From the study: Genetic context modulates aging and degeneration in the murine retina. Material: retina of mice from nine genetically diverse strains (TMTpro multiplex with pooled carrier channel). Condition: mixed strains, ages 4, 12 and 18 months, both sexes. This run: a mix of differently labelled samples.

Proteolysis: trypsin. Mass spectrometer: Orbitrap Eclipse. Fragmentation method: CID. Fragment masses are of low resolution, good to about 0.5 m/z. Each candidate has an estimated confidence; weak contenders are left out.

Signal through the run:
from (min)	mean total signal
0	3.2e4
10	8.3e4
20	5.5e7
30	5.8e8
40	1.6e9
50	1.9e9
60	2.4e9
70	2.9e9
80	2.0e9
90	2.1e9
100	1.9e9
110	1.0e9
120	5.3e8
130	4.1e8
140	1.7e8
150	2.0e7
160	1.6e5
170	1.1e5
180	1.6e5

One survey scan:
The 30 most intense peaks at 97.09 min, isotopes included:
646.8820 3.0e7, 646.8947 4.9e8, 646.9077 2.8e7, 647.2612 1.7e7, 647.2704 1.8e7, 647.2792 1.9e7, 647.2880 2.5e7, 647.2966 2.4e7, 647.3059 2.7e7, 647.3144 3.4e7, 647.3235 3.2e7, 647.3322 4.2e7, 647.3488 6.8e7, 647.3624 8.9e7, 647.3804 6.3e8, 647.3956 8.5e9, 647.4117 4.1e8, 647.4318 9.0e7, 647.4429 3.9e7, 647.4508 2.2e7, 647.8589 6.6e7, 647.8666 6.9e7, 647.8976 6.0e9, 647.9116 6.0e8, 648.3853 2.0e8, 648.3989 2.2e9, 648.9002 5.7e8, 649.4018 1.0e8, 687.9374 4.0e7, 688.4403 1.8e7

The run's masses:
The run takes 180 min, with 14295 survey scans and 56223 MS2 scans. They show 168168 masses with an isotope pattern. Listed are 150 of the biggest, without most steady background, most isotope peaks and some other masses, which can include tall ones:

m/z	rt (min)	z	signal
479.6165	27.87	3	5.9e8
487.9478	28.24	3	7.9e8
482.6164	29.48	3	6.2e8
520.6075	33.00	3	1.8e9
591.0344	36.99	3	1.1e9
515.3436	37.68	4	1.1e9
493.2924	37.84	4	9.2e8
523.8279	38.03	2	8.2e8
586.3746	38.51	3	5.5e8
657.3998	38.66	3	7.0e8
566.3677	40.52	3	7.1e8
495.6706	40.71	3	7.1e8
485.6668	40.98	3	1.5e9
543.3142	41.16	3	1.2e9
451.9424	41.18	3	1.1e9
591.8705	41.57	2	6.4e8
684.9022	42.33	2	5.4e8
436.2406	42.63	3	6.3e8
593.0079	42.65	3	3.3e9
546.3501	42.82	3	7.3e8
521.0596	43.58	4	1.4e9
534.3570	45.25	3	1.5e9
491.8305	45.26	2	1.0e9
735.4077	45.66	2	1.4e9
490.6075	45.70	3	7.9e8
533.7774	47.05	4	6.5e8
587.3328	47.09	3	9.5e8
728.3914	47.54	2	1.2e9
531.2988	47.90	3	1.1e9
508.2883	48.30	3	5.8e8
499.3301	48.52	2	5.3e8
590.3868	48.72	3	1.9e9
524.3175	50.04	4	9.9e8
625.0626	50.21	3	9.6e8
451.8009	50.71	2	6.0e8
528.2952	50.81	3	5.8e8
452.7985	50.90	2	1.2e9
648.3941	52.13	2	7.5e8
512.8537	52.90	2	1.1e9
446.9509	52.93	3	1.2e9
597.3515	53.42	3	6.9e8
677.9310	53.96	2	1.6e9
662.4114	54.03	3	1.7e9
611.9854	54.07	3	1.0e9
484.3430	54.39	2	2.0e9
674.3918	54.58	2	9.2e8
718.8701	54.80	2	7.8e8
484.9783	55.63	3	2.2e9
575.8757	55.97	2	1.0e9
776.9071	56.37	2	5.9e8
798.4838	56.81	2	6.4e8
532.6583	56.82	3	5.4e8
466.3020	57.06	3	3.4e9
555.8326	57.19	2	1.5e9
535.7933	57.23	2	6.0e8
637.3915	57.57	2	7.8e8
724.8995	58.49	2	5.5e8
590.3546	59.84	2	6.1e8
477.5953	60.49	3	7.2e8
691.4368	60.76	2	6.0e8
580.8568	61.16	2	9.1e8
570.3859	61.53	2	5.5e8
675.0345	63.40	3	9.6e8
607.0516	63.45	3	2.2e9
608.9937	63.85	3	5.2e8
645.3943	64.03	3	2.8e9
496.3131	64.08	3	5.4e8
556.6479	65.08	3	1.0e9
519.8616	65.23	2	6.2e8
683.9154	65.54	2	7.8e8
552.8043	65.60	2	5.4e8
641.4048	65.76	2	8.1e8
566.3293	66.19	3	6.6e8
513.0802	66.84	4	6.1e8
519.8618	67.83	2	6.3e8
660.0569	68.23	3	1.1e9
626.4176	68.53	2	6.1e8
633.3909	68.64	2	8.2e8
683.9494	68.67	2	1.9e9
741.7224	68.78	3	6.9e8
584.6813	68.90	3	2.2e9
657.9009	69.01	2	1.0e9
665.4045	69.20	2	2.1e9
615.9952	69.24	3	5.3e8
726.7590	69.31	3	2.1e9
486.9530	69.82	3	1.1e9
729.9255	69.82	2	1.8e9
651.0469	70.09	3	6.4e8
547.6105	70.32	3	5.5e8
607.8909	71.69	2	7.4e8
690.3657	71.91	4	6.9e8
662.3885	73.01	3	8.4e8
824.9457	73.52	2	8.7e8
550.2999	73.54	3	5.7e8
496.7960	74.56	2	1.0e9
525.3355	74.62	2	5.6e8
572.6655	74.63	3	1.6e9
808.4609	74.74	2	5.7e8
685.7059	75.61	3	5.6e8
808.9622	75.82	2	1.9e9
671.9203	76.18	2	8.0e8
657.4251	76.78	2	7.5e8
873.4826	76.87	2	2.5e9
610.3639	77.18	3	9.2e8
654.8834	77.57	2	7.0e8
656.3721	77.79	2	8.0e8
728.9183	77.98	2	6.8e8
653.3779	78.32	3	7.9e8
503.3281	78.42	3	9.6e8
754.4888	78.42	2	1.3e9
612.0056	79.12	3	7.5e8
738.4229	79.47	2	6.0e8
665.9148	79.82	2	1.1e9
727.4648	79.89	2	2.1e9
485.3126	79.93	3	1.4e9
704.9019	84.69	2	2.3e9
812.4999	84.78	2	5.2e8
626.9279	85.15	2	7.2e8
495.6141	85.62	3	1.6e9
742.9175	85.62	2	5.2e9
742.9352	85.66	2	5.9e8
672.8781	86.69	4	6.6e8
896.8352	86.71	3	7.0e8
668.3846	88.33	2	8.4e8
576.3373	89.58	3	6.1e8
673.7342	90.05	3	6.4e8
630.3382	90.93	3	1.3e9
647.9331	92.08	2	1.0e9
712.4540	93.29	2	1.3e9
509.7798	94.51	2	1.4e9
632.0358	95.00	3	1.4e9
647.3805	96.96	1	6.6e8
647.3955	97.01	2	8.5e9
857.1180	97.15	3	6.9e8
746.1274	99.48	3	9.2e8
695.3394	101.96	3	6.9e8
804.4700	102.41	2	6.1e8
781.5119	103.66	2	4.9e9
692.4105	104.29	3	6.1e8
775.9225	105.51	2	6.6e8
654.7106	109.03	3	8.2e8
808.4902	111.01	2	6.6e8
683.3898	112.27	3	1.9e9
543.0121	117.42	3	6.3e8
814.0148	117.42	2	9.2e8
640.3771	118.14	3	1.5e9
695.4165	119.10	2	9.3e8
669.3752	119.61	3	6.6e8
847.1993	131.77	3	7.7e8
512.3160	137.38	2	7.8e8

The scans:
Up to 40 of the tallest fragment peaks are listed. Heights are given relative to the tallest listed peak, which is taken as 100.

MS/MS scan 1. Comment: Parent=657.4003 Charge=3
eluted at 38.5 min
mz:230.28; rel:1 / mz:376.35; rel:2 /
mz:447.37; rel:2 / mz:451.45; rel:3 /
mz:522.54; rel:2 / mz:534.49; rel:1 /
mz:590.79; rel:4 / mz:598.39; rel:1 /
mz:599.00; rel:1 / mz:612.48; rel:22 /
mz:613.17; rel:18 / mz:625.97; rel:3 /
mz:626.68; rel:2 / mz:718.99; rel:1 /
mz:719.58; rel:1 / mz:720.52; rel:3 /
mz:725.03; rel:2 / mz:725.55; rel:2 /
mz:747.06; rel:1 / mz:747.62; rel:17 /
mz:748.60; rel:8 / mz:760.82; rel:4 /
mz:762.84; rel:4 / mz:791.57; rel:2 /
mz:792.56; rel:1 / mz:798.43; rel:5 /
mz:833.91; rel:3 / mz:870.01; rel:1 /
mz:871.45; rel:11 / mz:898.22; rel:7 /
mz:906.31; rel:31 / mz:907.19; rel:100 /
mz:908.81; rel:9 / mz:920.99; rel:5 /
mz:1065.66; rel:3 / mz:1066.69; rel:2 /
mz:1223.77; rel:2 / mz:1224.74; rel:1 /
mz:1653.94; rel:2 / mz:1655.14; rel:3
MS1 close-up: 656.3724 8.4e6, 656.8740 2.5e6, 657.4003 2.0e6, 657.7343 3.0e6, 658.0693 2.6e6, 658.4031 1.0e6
Rank 1: [+304.2071]-AASGEAK[+304.2071]PQAK[+304.2071], 99%
From: Histone H1.2 (H1-2, P15864)
Matched peaks: 376.35 = b1; 447.37 = b2; 451.45 = y1; 522.54 = y2; 534.49 = b3; 590.79 = y5++; 612.48 = b7++; 625.97 = y6++; 720.52 = b5; 747.62 = y4; 748.60 = y4 M+1; 760.82 = b10++; 762.84 = y9++; 791.57 = b6; 792.56 = b6 M+1; 798.43 = y10++; 1223.77 = b7; 1224.74 = b7 M+1

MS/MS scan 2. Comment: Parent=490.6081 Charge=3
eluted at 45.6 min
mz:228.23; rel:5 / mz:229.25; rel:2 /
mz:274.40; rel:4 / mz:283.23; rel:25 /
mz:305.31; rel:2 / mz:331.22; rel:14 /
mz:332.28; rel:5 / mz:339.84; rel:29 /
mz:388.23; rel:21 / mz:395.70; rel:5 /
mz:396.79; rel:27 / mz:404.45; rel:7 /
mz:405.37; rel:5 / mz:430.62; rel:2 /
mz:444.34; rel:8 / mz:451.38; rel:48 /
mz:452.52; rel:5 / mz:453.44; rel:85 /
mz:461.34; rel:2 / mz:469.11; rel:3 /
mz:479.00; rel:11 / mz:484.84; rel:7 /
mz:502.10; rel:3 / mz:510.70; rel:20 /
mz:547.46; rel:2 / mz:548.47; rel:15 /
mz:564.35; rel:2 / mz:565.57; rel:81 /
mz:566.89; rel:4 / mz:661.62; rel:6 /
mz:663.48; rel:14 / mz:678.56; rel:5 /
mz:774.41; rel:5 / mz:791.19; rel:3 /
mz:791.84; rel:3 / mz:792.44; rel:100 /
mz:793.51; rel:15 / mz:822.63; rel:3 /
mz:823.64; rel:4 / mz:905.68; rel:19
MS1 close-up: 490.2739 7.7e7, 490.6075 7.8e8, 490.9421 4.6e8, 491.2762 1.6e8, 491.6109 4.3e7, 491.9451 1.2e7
Rank 1: [+304.2071]-NDEELNK[+304.2071], 99%
From: Histone H2AX (H2ax, P27661) (or a close relative)
Matched peaks: 283.23 = y2++; 339.84 = y3++; 396.79 = b4++; 404.45 = y4++; 444.34 = b5-H2O++; 451.38 = y1; 452.52 = y1 M+1; 453.44 = b5++; 469.11 = y5++; 510.70 = b6++; 547.46 = y2-H2O; 548.47 = y2-NH3; 565.57 = y2; 661.62 = y3-NH3; 663.48 = b3; 678.56 = y3; 792.44 = b4; 793.51 = b4 M+1; 905.68 = b5

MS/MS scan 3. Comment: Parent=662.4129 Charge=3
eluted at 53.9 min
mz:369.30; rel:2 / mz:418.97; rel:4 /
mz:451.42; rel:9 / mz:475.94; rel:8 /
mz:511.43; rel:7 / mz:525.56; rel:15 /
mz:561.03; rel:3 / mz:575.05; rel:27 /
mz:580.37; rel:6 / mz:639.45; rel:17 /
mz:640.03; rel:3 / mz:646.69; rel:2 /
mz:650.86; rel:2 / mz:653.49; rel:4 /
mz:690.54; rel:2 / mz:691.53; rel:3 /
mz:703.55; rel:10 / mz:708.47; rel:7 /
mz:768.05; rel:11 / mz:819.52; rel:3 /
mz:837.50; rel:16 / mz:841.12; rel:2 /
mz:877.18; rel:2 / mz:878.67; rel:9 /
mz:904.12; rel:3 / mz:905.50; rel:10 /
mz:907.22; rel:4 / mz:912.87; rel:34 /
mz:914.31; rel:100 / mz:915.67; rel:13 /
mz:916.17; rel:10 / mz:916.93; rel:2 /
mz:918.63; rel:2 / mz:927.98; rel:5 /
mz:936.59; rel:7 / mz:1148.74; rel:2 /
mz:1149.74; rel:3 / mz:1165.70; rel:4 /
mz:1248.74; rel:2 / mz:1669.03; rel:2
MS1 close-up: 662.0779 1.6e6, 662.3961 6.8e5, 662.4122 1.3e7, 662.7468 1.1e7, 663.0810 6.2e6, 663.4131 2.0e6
Rank 1: [+304.2071]-K[+304.2071]VNVVEQEK[+304.2071], 99%
From: Alpha-enolase (Eno1, P17182)
Matched peaks: 369.30 = b1++; 418.97 = b2++; 451.42 = y1; 475.94 = b3++; 525.56 = b4++; 575.05 = b5++; 580.37 = y2; 639.45 = b6++; 691.53 = y3-NH3; 703.55 = b7++; 708.47 = y3; 768.05 = b8++; 837.50 = y4; 918.63 = y5-H2O; 936.59 = y5; 1148.74 = b5; 1149.74 = y7; 1248.74 = y8

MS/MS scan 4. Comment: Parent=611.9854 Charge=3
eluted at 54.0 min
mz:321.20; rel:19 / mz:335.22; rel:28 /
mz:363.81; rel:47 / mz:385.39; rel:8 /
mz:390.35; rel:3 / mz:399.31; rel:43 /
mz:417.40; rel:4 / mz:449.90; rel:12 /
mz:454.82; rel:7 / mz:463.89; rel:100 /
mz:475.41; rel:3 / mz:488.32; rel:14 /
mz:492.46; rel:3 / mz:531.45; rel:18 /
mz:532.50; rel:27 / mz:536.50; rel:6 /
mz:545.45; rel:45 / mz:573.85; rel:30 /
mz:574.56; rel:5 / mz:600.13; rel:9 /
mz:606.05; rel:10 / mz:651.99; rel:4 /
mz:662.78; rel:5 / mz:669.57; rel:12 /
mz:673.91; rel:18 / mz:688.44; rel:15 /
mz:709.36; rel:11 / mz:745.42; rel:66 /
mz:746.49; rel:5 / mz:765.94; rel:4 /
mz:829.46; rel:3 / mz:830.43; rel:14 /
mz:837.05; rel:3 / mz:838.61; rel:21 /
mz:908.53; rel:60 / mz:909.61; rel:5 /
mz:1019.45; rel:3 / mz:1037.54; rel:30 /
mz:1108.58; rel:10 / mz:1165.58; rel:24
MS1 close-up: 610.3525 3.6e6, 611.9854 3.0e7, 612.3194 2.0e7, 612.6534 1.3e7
Rank 1: [+304.2071]-IGGHGAEYGAEALER, 99%
From: Hemoglobin subunit alpha (Hba, P01942) (or a close relative)
Matched peaks: 335.22 = b4++; 363.81 = b5++; 390.35 = a1; 399.31 = b6++ or y3-H2O; 417.40 = y3; 463.89 = b7++; 475.41 = b2; 488.32 = y4; 532.50 = b3; 536.50 = b8-H2O++; 545.45 = b8++; 573.85 = b9++; 606.05 = prec-H2O+++; 651.99 = y12++; 669.57 = b4; 673.91 = b11++; 688.44 = y6; 745.42 = y7; 746.49 = y7 M+1; 765.94 = b13++; 830.43 = b14++; 908.53 = y8; 909.61 = y8 M+1; 1019.45 = y9-H2O; 1037.54 = y9; 1108.58 = y10; 1165.58 = y11

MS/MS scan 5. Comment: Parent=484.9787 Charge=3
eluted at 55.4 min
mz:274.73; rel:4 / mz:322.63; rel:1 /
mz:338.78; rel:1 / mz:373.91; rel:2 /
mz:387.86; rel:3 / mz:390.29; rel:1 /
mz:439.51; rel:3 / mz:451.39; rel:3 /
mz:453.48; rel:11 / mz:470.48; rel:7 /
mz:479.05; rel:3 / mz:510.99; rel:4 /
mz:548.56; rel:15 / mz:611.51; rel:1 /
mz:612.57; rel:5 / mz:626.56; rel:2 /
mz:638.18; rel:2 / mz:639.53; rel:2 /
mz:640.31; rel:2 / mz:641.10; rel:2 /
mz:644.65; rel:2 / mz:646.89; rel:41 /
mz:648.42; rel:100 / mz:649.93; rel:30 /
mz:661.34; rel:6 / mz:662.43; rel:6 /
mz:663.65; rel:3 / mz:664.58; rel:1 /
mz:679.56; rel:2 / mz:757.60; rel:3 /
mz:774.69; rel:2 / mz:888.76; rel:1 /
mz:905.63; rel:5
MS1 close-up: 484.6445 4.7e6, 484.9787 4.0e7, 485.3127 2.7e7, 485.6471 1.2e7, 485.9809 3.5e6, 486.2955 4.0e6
Rank 1: [+304.2071]-RVTIMPK[+304.2071], 99%
From: Histone H3.3 (H3-3a, P84244) (or a close relative)
Matched peaks: 274.73 = y2++; 451.39 = y1; 453.48 = b5++; 548.56 = y2; 679.56 = y3; 757.60 = b4-NH3; 905.63 = b5

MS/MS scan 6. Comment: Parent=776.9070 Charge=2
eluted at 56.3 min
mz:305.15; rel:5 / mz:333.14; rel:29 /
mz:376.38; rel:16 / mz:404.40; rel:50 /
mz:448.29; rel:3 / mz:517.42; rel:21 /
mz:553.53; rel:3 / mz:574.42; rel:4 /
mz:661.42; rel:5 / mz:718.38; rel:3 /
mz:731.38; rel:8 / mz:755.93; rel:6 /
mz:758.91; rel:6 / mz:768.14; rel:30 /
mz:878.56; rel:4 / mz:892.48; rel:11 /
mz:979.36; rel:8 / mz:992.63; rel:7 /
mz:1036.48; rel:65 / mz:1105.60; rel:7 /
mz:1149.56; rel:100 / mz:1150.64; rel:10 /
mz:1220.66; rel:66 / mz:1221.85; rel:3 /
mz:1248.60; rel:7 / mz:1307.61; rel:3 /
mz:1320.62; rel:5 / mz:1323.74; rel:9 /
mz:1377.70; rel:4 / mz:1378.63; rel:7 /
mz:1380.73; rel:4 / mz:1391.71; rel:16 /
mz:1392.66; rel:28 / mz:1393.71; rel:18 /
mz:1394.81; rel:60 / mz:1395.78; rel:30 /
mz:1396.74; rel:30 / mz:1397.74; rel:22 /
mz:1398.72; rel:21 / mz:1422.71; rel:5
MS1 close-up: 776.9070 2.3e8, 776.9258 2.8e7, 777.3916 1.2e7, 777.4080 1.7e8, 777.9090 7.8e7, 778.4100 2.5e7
Rank 1: [+304.2071]-VIGSGC[+57.0215]NLDSAR, 99%
From: L-lactate dehydrogenase A chain (Ldha, P06151) (or a close relative)
Matched peaks: 333.14 = y3; 376.38 = a1; 404.40 = b1; 448.29 = y4; 517.42 = b2; 574.42 = b3; 661.42 = b4; 718.38 = b5; 768.14 = prec-H2O++; 878.56 = b6; 892.48 = y8; 979.36 = y9; 992.63 = b7; 1036.48 = y10; 1105.60 = b8; 1149.56 = y11; 1150.64 = y11 M+1; 1220.66 = b9; 1221.85 = b9 M+1; 1307.61 = b10; 1378.63 = b11

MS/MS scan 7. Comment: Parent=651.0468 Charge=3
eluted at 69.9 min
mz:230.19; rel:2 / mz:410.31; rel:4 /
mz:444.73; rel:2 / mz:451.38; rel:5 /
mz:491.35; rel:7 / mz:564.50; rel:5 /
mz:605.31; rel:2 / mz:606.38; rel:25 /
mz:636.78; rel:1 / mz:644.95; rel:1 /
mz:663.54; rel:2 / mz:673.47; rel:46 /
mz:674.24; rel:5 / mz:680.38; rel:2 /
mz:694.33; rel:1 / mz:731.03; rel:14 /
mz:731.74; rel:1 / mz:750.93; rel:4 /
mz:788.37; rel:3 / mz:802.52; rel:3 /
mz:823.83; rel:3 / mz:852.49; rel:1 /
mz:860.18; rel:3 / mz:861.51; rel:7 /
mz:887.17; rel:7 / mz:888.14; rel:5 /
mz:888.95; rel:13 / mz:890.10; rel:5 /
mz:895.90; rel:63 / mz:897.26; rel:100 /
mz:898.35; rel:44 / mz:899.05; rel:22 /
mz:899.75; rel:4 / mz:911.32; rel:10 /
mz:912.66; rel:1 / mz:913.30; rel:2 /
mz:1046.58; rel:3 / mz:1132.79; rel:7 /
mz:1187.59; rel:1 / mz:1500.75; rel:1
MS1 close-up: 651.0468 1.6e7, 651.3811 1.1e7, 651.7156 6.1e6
Rank 1: [+304.2071]-ADDGRPFPQVIK[+304.2071], 99%
From: Fructose-bisphosphate aldolase A (Aldoa, P05064)
Matched peaks: 410.31 = b5++; 444.73 = y5++; 451.38 = y1; 491.35 = b2; 564.50 = y2; 606.38 = b3; 673.47 = y9++; 731.03 = y10++; 750.93 = b11++; 788.37 = y11++; 802.52 = b5-NH3; 1046.58 = b7-NH3; 1132.79 = y7

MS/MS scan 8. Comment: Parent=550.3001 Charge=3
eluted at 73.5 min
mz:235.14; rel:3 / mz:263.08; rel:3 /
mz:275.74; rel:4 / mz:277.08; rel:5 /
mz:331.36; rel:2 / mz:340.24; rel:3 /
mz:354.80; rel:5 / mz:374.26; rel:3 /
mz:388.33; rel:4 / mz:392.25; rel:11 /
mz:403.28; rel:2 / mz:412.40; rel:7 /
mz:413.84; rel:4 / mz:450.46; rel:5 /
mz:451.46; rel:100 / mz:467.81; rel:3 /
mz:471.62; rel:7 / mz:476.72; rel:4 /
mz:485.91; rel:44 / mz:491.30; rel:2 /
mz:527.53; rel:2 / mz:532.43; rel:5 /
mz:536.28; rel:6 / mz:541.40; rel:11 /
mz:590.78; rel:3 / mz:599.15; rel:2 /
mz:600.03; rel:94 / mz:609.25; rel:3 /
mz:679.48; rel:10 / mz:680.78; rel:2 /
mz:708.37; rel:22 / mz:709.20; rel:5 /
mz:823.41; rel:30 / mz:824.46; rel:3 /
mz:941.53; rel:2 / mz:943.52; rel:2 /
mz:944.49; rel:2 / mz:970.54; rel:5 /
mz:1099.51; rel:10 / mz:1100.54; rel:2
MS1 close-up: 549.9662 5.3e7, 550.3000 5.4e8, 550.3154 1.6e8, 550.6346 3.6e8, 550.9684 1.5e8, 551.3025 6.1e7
Rank 1: [+304.2071]-SC[+57.0215]GVDFEVK[+304.2071], 99%
From: S-arrestin (Sag, P20443)
Matched peaks: 275.74 = y2++; 340.24 = y3++; 354.80 = b4++; 392.25 = b1; 403.28 = b5-H2O++; 412.40 = b5++; 413.84 = y4++; 451.46 = y1; 476.72 = b6-H2O++; 485.91 = b6++; 532.43 = y2-H2O; 541.40 = b7-H2O++; 590.78 = b8-H2O++; 600.03 = b8++; 609.25 = b3; 679.48 = y3; 708.37 = b4; 709.20 = b4 M+1; 823.41 = b5; 824.46 = b5 M+1; 941.53 = y5; 970.54 = b6; 1099.51 = b7; 1100.54 = b7 M+1

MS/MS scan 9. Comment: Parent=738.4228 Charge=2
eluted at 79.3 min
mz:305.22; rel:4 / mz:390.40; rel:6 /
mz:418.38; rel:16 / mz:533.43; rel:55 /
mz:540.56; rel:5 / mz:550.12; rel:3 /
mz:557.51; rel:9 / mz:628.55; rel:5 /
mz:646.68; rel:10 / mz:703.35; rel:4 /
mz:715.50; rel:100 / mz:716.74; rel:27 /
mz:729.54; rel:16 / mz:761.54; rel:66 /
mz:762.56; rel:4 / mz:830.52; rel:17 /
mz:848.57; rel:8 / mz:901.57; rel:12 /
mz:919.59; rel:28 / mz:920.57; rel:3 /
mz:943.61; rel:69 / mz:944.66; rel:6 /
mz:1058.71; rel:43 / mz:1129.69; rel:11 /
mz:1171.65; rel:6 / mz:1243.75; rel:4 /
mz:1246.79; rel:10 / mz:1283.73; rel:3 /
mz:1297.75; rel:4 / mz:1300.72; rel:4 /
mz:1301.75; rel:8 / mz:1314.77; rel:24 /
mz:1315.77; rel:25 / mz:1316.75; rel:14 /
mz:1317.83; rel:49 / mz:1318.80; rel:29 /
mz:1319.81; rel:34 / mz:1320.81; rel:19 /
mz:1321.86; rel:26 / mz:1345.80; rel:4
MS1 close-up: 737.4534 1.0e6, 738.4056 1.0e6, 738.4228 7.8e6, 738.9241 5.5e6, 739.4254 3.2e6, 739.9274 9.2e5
Rank 1: [+304.2071]-LDIDSAPITAR, 99%
From: Pyruvate kinase PKM (Pkm, P52480)
Matched peaks: 390.40 = a1; 418.38 = b1; 533.43 = b2; 557.51 = y5; 646.68 = b3; 715.50 = y7; 729.54 = prec-H2O++; 761.54 = b4; 762.56 = b4 M+1; 830.52 = y8; 848.57 = b5; 901.57 = b6-H2O; 919.59 = b6; 920.57 = b6 M+1; 943.61 = y9; 944.66 = y9 M+1; 1058.71 = y10; 1129.69 = b8; 1283.73 = b10-H2O; 1301.75 = b10

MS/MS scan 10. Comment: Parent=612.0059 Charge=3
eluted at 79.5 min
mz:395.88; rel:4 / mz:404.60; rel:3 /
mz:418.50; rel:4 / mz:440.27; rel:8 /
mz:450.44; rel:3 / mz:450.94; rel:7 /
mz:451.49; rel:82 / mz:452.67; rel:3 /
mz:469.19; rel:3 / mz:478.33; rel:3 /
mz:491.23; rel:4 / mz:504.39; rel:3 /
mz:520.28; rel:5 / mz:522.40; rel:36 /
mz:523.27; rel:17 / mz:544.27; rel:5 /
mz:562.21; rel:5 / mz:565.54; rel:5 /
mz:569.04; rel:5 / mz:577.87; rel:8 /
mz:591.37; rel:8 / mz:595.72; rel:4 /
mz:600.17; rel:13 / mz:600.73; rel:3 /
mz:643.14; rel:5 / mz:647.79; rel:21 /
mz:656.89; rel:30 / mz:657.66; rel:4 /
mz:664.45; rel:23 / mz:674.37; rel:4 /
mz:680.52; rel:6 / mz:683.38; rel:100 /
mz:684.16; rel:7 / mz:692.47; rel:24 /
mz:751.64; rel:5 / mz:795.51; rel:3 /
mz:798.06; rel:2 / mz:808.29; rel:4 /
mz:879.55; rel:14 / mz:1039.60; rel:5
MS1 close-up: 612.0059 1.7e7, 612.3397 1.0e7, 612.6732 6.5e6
Rank 1: [+304.2071]-LFVSGAC[+57.0215]DASAK[+304.2071], 99%
From: Guanine nucleotide-binding protein G(I)/G(S)/G(T) subunit beta-1 (Gnb1, P62874)
Matched peaks: 440.27 = b6++; 451.49 = y1; 452.67 = y1 M+1; 478.33 = y6++; 504.39 = y2-H2O; 520.28 = b7++; 522.40 = y2; 523.27 = y2 M+1; 565.54 = b2; 577.87 = b8++; 591.37 = y3-H2O; 647.79 = b10-H2O++; 656.89 = b10++; 664.45 = b3; 680.52 = y4; 683.38 = b11-H2O++; 692.47 = b11++; 751.64 = b4; 795.51 = y5; 879.55 = b6; 1039.60 = b7

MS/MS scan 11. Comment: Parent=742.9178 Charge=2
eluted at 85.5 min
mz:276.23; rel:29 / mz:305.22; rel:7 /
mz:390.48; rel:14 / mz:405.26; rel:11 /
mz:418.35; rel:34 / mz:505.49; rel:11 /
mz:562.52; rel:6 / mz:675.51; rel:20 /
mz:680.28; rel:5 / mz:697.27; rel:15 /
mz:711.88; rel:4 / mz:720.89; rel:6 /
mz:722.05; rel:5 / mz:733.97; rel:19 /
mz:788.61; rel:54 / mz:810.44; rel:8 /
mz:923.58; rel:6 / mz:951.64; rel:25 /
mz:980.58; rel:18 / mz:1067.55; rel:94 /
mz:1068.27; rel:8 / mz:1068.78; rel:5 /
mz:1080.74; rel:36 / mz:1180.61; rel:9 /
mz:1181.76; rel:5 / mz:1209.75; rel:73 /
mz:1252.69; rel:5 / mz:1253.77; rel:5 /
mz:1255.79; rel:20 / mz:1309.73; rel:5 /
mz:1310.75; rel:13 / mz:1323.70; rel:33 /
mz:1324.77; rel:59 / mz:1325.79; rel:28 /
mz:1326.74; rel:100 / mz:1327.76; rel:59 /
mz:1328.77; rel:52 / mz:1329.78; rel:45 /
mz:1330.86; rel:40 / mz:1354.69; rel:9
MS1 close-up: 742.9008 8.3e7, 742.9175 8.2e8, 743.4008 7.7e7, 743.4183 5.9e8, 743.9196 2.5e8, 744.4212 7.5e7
Rank 1: [+304.2071]-ISGLIYEETR, 99%
From: Histone H4 (H4c1, P62806)
Matched peaks: 276.23 = y2; 390.48 = a1; 405.26 = y3; 418.35 = b1; 505.49 = b2; 562.52 = b3; 675.51 = b4; 680.28 = y5-NH3; 697.27 = y5; 733.97 = prec-H2O++; 788.61 = b5; 810.44 = y6; 923.58 = y7; 951.64 = b6; 980.58 = y8; 1067.55 = y9; 1080.74 = b7; 1209.75 = b8; 1310.75 = b9

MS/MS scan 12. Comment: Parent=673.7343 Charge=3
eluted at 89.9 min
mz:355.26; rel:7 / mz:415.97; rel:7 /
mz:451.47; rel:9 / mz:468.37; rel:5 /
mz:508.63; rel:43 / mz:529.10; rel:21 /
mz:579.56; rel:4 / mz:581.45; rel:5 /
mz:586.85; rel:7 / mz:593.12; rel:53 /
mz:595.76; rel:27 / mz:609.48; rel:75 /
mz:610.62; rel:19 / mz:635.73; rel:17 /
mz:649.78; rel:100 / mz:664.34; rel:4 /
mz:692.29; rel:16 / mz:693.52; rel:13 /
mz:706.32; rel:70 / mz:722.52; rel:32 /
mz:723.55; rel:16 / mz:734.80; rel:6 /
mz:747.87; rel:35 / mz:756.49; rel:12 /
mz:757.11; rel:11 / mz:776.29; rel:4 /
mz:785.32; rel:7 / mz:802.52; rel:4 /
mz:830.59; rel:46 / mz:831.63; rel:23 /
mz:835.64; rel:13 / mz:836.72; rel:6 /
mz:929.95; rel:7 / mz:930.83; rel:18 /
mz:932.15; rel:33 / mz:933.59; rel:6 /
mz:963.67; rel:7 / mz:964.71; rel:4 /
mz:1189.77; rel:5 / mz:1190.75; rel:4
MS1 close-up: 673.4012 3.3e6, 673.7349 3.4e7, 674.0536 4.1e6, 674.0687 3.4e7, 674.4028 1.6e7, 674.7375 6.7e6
Rank 1: [+304.2071]-QLFHPEQLITGK[+304.2071], 99%
From: Tubulin alpha-1B chain (Tuba1b, P05213) (or a close relative)
Matched peaks: 415.97 = b4++; 451.47 = y1; 529.10 = b6++; 593.12 = b7++; 595.76 = y8++; 609.48 = y3; 610.62 = y3 M+1; 649.78 = b8++; 706.32 = b9++; 722.52 = y4; 723.55 = y4 M+1; 756.49 = b10++; 830.59 = b4; 831.63 = b4 M+1; 835.64 = y5; 836.72 = y5 M+1; 963.67 = y6; 964.71 = y6 M+1; 1189.77 = y8; 1190.75 = y8 M+1

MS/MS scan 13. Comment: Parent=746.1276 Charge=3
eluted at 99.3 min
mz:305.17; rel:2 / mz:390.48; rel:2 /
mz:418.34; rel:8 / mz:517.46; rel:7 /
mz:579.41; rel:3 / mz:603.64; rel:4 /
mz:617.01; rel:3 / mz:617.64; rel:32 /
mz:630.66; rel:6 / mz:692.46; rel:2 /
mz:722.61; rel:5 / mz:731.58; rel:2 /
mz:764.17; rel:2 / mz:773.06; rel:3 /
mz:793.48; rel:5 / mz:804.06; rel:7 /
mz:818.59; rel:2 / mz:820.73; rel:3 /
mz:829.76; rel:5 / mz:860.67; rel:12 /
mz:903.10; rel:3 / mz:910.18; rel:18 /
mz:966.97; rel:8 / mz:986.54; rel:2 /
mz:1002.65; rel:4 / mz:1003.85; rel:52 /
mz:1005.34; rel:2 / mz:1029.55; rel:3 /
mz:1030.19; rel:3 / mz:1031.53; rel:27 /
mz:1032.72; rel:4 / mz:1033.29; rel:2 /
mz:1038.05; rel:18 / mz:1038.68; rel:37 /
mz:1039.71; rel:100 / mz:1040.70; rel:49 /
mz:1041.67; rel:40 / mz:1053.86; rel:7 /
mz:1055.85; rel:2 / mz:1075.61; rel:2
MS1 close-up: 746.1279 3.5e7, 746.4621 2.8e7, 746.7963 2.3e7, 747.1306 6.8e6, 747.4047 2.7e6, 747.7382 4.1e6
Rank 1: [+304.2071]-LVINGK[+304.2071]PITIFQER, 99%
From: Glyceraldehyde-3-phosphate dehydrogenase (Gapdh, P16858)
Matched peaks: 418.34 = b1; 517.46 = b2; 579.41 = y4; 617.64 = b6++; 630.66 = b3; 692.46 = y5; 722.61 = b8++; 773.06 = b9++; 793.48 = y6; 804.06 = y11++; 820.73 = b10-H2O++; 829.76 = b10++; 860.67 = y12++; 903.10 = b11++; 910.18 = y13++; 966.97 = b12++; 1031.53 = b13++

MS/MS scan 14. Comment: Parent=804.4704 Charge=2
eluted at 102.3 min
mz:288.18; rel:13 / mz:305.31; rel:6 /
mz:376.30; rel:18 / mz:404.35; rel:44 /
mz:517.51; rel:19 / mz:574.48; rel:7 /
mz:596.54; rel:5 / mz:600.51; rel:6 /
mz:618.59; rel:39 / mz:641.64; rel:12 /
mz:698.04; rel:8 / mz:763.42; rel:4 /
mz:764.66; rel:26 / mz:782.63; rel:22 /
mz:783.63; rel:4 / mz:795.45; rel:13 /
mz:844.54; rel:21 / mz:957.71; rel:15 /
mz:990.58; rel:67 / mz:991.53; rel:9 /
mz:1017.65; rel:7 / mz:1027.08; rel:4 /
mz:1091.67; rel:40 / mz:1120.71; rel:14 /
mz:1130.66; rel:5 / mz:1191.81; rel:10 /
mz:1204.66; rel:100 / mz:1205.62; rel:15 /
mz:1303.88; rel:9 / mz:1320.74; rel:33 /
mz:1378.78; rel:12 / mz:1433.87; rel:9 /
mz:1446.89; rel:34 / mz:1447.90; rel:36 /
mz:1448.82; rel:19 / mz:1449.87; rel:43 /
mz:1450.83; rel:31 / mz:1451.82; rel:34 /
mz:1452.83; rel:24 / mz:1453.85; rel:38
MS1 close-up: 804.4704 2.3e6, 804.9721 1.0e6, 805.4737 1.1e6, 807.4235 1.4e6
Rank 1: [+304.2071]-VLTPELYAELR, 99%
From: Creatine kinase B-type (Ckb, Q04447)
Matched peaks: 288.18 = y2; 376.30 = a1; 404.35 = b1; 517.51 = b2; 600.51 = b3-H2O; 618.59 = b3; 764.66 = y6; 795.45 = prec-H2O++; 844.54 = b5; 957.71 = b6; 990.58 = y8; 991.53 = y8 M+1; 1091.67 = y9; 1120.71 = b7; 1191.81 = b8; 1204.66 = y10; 1205.62 = y10 M+1; 1320.74 = b9; 1433.87 = b10

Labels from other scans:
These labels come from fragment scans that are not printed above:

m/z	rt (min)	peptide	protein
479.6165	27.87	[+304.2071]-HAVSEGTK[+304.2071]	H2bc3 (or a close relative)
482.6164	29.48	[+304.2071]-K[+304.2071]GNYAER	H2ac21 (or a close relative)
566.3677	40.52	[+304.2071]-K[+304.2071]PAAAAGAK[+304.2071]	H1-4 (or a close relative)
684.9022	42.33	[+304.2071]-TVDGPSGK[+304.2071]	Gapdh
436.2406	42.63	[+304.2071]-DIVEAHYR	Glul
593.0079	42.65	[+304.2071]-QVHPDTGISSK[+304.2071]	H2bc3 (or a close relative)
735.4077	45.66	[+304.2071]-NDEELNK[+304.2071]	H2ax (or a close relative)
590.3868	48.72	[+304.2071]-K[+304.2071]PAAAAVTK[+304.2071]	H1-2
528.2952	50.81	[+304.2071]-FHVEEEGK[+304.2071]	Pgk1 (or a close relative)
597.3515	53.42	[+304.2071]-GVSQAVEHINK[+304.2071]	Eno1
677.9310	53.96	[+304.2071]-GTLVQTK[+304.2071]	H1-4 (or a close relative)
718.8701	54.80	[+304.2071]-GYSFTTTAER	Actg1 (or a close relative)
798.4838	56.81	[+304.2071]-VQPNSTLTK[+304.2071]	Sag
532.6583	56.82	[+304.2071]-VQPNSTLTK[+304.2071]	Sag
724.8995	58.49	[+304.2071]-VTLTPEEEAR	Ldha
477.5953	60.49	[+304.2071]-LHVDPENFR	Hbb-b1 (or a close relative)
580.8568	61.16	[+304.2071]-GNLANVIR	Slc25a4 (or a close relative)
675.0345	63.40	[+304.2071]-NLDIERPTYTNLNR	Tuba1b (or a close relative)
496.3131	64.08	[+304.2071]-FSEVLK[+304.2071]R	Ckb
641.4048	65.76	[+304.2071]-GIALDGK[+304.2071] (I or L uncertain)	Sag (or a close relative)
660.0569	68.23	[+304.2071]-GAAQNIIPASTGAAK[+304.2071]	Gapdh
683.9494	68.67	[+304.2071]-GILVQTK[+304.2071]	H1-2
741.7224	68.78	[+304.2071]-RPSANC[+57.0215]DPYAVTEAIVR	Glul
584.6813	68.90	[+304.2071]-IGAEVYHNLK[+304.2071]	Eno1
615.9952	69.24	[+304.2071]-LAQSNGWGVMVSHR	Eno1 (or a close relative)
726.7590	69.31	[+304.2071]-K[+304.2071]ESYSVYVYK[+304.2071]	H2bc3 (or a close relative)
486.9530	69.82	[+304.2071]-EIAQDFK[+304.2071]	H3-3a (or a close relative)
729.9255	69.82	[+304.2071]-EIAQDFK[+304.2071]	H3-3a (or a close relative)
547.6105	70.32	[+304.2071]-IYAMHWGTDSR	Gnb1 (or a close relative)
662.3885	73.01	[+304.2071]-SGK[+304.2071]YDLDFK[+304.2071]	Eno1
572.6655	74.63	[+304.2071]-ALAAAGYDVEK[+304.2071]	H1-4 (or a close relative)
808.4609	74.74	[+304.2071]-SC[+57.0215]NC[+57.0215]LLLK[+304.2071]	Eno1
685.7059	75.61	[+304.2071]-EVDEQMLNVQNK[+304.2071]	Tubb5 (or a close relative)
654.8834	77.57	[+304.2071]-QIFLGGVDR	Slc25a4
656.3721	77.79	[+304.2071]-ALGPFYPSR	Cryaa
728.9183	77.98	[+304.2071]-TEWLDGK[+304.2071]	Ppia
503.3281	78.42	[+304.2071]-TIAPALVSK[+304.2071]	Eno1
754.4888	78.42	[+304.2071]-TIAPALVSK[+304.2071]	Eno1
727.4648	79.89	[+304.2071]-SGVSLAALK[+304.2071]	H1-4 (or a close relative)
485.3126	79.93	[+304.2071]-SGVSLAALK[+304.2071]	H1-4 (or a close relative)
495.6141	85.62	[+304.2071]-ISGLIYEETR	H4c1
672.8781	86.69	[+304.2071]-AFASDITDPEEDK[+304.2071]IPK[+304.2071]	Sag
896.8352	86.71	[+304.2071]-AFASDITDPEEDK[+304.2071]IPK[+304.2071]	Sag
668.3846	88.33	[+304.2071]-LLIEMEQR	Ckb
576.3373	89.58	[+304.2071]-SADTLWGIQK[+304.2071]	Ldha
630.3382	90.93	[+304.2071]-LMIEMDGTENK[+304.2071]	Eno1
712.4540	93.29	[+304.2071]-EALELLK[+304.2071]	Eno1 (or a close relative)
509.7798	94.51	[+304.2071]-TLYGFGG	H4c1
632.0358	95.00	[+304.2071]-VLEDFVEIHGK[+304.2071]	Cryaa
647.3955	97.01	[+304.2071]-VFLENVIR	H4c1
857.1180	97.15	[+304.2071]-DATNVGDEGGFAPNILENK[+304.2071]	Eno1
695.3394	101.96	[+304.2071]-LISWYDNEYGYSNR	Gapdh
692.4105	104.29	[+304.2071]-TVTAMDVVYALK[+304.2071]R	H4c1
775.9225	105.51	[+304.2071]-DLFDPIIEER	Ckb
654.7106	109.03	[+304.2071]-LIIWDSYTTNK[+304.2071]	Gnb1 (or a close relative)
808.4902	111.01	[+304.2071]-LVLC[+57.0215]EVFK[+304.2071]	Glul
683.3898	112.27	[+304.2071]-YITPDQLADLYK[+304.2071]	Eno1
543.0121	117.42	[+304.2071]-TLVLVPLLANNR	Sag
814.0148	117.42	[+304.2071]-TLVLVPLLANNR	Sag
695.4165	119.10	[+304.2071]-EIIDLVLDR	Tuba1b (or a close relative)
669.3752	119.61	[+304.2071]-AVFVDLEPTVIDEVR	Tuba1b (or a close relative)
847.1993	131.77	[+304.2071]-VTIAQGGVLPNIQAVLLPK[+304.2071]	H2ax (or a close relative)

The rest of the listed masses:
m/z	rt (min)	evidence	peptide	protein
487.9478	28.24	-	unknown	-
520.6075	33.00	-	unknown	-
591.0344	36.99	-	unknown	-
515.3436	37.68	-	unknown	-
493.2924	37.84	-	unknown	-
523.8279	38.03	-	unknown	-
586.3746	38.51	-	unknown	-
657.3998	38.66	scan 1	[+304.2071]-AASGEAK[+304.2071]PQAK[+304.2071]	H1-2
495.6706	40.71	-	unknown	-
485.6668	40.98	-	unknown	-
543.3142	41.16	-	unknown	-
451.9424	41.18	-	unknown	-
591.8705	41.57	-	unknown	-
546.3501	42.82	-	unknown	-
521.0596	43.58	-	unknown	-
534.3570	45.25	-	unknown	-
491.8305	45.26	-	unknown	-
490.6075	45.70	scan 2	[+304.2071]-NDEELNK[+304.2071]	H2ax (or a close relative)
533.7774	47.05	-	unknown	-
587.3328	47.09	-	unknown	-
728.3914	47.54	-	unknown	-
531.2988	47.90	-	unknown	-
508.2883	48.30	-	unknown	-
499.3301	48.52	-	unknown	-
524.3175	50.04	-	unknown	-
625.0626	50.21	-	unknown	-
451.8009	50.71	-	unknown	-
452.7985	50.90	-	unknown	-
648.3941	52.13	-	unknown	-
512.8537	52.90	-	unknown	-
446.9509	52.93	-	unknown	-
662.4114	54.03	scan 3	[+304.2071]-K[+304.2071]VNVVEQEK[+304.2071]	Eno1
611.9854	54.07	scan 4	[+304.2071]-IGGHGAEYGAEALER	Hba (or a close relative)
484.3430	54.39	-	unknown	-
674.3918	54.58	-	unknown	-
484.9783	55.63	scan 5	[+304.2071]-RVTIMPK[+304.2071]	H3-3a (or a close relative)
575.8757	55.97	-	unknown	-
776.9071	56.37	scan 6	[+304.2071]-VIGSGC[+57.0215]NLDSAR	Ldha (or a close relative)
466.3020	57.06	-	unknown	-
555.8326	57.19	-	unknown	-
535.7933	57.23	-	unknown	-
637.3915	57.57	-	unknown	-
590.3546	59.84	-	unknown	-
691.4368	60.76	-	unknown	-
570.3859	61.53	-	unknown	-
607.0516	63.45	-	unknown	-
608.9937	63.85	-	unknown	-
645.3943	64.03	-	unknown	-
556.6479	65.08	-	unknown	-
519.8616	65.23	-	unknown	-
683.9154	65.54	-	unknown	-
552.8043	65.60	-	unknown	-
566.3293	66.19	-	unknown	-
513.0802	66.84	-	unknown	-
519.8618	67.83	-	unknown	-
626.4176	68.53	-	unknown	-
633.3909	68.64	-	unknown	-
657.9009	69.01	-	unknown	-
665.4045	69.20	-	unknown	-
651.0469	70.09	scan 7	[+304.2071]-ADDGRPFPQVIK[+304.2071]	Aldoa
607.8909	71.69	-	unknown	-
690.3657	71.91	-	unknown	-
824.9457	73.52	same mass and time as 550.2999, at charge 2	[+304.2071]-SC[+57.0215]GVDFEVK[+304.2071]	Sag
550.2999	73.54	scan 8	[+304.2071]-SC[+57.0215]GVDFEVK[+304.2071]	Sag
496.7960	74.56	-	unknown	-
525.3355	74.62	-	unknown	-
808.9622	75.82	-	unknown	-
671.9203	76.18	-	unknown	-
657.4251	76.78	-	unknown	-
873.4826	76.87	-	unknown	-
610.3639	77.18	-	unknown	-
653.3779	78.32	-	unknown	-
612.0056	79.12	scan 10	[+304.2071]-LFVSGAC[+57.0215]DASAK[+304.2071]	Gnb1
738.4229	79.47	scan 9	[+304.2071]-LDIDSAPITAR	Pkm
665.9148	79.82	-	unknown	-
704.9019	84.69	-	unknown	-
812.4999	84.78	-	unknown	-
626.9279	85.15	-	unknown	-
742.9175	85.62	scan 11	[+304.2071]-ISGLIYEETR	H4c1
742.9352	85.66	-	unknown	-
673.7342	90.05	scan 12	[+304.2071]-QLFHPEQLITGK[+304.2071]	Tuba1b (or a close relative)
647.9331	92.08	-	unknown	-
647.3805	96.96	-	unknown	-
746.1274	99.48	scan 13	[+304.2071]-LVINGK[+304.2071]PITIFQER	Gapdh
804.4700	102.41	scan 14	[+304.2071]-VLTPELYAELR	Ckb
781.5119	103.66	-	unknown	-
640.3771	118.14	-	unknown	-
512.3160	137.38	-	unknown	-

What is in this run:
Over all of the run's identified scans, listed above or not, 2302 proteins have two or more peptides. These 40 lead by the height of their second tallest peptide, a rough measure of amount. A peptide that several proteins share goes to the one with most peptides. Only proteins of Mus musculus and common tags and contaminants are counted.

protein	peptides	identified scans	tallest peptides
Histone H4 (H4c1, P62806)	30	95	8.5e9 5.2e9 1.4e9
Histone H2B type 1-B (H2bc3, Q64475)	28	108	3.3e9 3.1e9 2.1e9
Histone H3.3 (H3-3a, P84244) (or a close relative)	16	33	4.6e9 2.2e9 1.8e9
Alpha-enolase (Eno1, P17182)	72	155	2.2e9 1.9e9 1.7e9
Histone H1.2 (H1-2, P15864)	11	22	1.9e9 1.9e9 7.8e8
Histone H1.4 (H1-4, P43274)	23	41	2.1e9 1.6e9 1.6e9
Histone H2AX (H2ax, P27661)	41	73	6.6e9 1.4e9 7.7e8
Tubulin alpha-1B chain (Tuba1b, P05213) (or a close relative)	70	128	9.6e8 9.3e8 7.5e8
Glyceraldehyde-3-phosphate dehydrogenase (Gapdh, P16858)	75	182	1.1e9 9.2e8 7.6e8
S-arrestin (Sag, P20443)	95	163	9.2e8 8.1e8 7.0e8
Alpha-crystallin A chain (Cryaa, P24622)	33	65	1.4e9 8.0e8 3.6e8
Guanine nucleotide-binding protein G(I)/G(S)/G(T) subunit beta-1 (Gnb1, P62874)	57	102	8.2e8 7.5e8 6.4e8
ADP/ATP translocase 1 (Slc25a4, P48962)	37	66	9.1e8 7.0e8 4.5e8
Creatine kinase B-type (Ckb, Q04447)	43	93	8.4e8 6.6e8 6.1e8
Glutamine synthetase (Glul, P15105)	41	76	6.9e8 6.6e8 6.3e8
L-lactate dehydrogenase A chain (Ldha, P06151)	41	61	6.1e8 5.9e8 5.5e8
Tubulin beta-5 chain (Tubb5, P99024)	73	158	6.1e8 5.6e8 3.7e8
Phosphoglycerate kinase 1 (Pgk1, P09411)	42	77	5.8e8 4.9e8 4.5e8
Pyruvate kinase PKM (Pkm, P52480)	80	168	6.0e8 4.8e8 4.4e8
Fructose-bisphosphate aldolase A (Aldoa, P05064)	54	79	6.4e8 4.8e8 4.6e8
Guanine nucleotide-binding protein G(t) subunit alpha-1 (Gnat1, P20612)	30	55	8.2e8 4.5e8 4.0e8
14-3-3 protein epsilon (Ywhae, P62259)	29	53	5.6e8 4.5e8 2.3e8
ATP synthase F(1) complex subunit alpha, mitochondrial (Atp5f1a, Q03265)	44	79	4.7e8 4.4e8 3.0e8
Actin, cytoplasmic 2 (Actg1, P63260)	34	66	7.8e8 4.3e8 4.3e8
Peptidyl-prolyl cis-trans isomerase A (Ppia, P17742)	21	38	6.8e8 4.2e8 2.1e8
Rhodopsin (Rho, P15409)	12	28	5.0e8 4.2e8 4.1e8
Heterogeneous nuclear ribonucleoproteins A2/B1 (Hnrnpa2b1, O88569)	31	69	4.3e8 4.1e8 3.0e8
Superoxide dismutase [Cu-Zn] (Sod1, P08228)	12	22	4.2e8 4.1e8 2.9e8
Triosephosphate isomerase (Tpi1, P17751)	32	58	4.6e8 4.0e8 3.5e8
Beta-crystallin B2 (Crybb2, P62696)	32	51	4.0e8 3.8e8 3.0e8
Phosphoglycerate mutase 1 (Pgam1, Q9DBJ1)	30	50	4.5e8 3.6e8 3.2e8
Hemoglobin subunit alpha (Hba, P01942)	17	27	1.0e9 3.1e8 2.0e8
Peripherin-2 (Prph2, P15499)	12	22	3.8e8 3.1e8 2.8e8
Calmodulin-1 (Calm1, P0DP26)	15	19	4.1e8 3.1e8 1.3e8
ATP synthase F(1) complex catalytic subunit beta, mitochondrial (Atp5f1b, P56480)	47	77	3.4e8 2.9e8 2.3e8
Trypsin (P00761, Sus scrofa), a common contaminant	19	34	4.1e8 2.8e8 9.3e7
Hemoglobin subunit beta-1 (Hbb-b1, P02088)	18	31	7.2e8 2.8e8 1.8e8
Guanine nucleotide-binding protein G(T) subunit gamma-T1 (Gngt1, Q61012)	13	21	3.6e8 2.7e8 2.5e8
Ptms protein (Ptms, Q66JR8)	3	5	2.9e8 2.7e8 0
Sodium/potassium-transporting ATPase subunit alpha-3 (Atp1a3, Q6PIC6)	57	100	3.0e8 2.6e8 2.3e8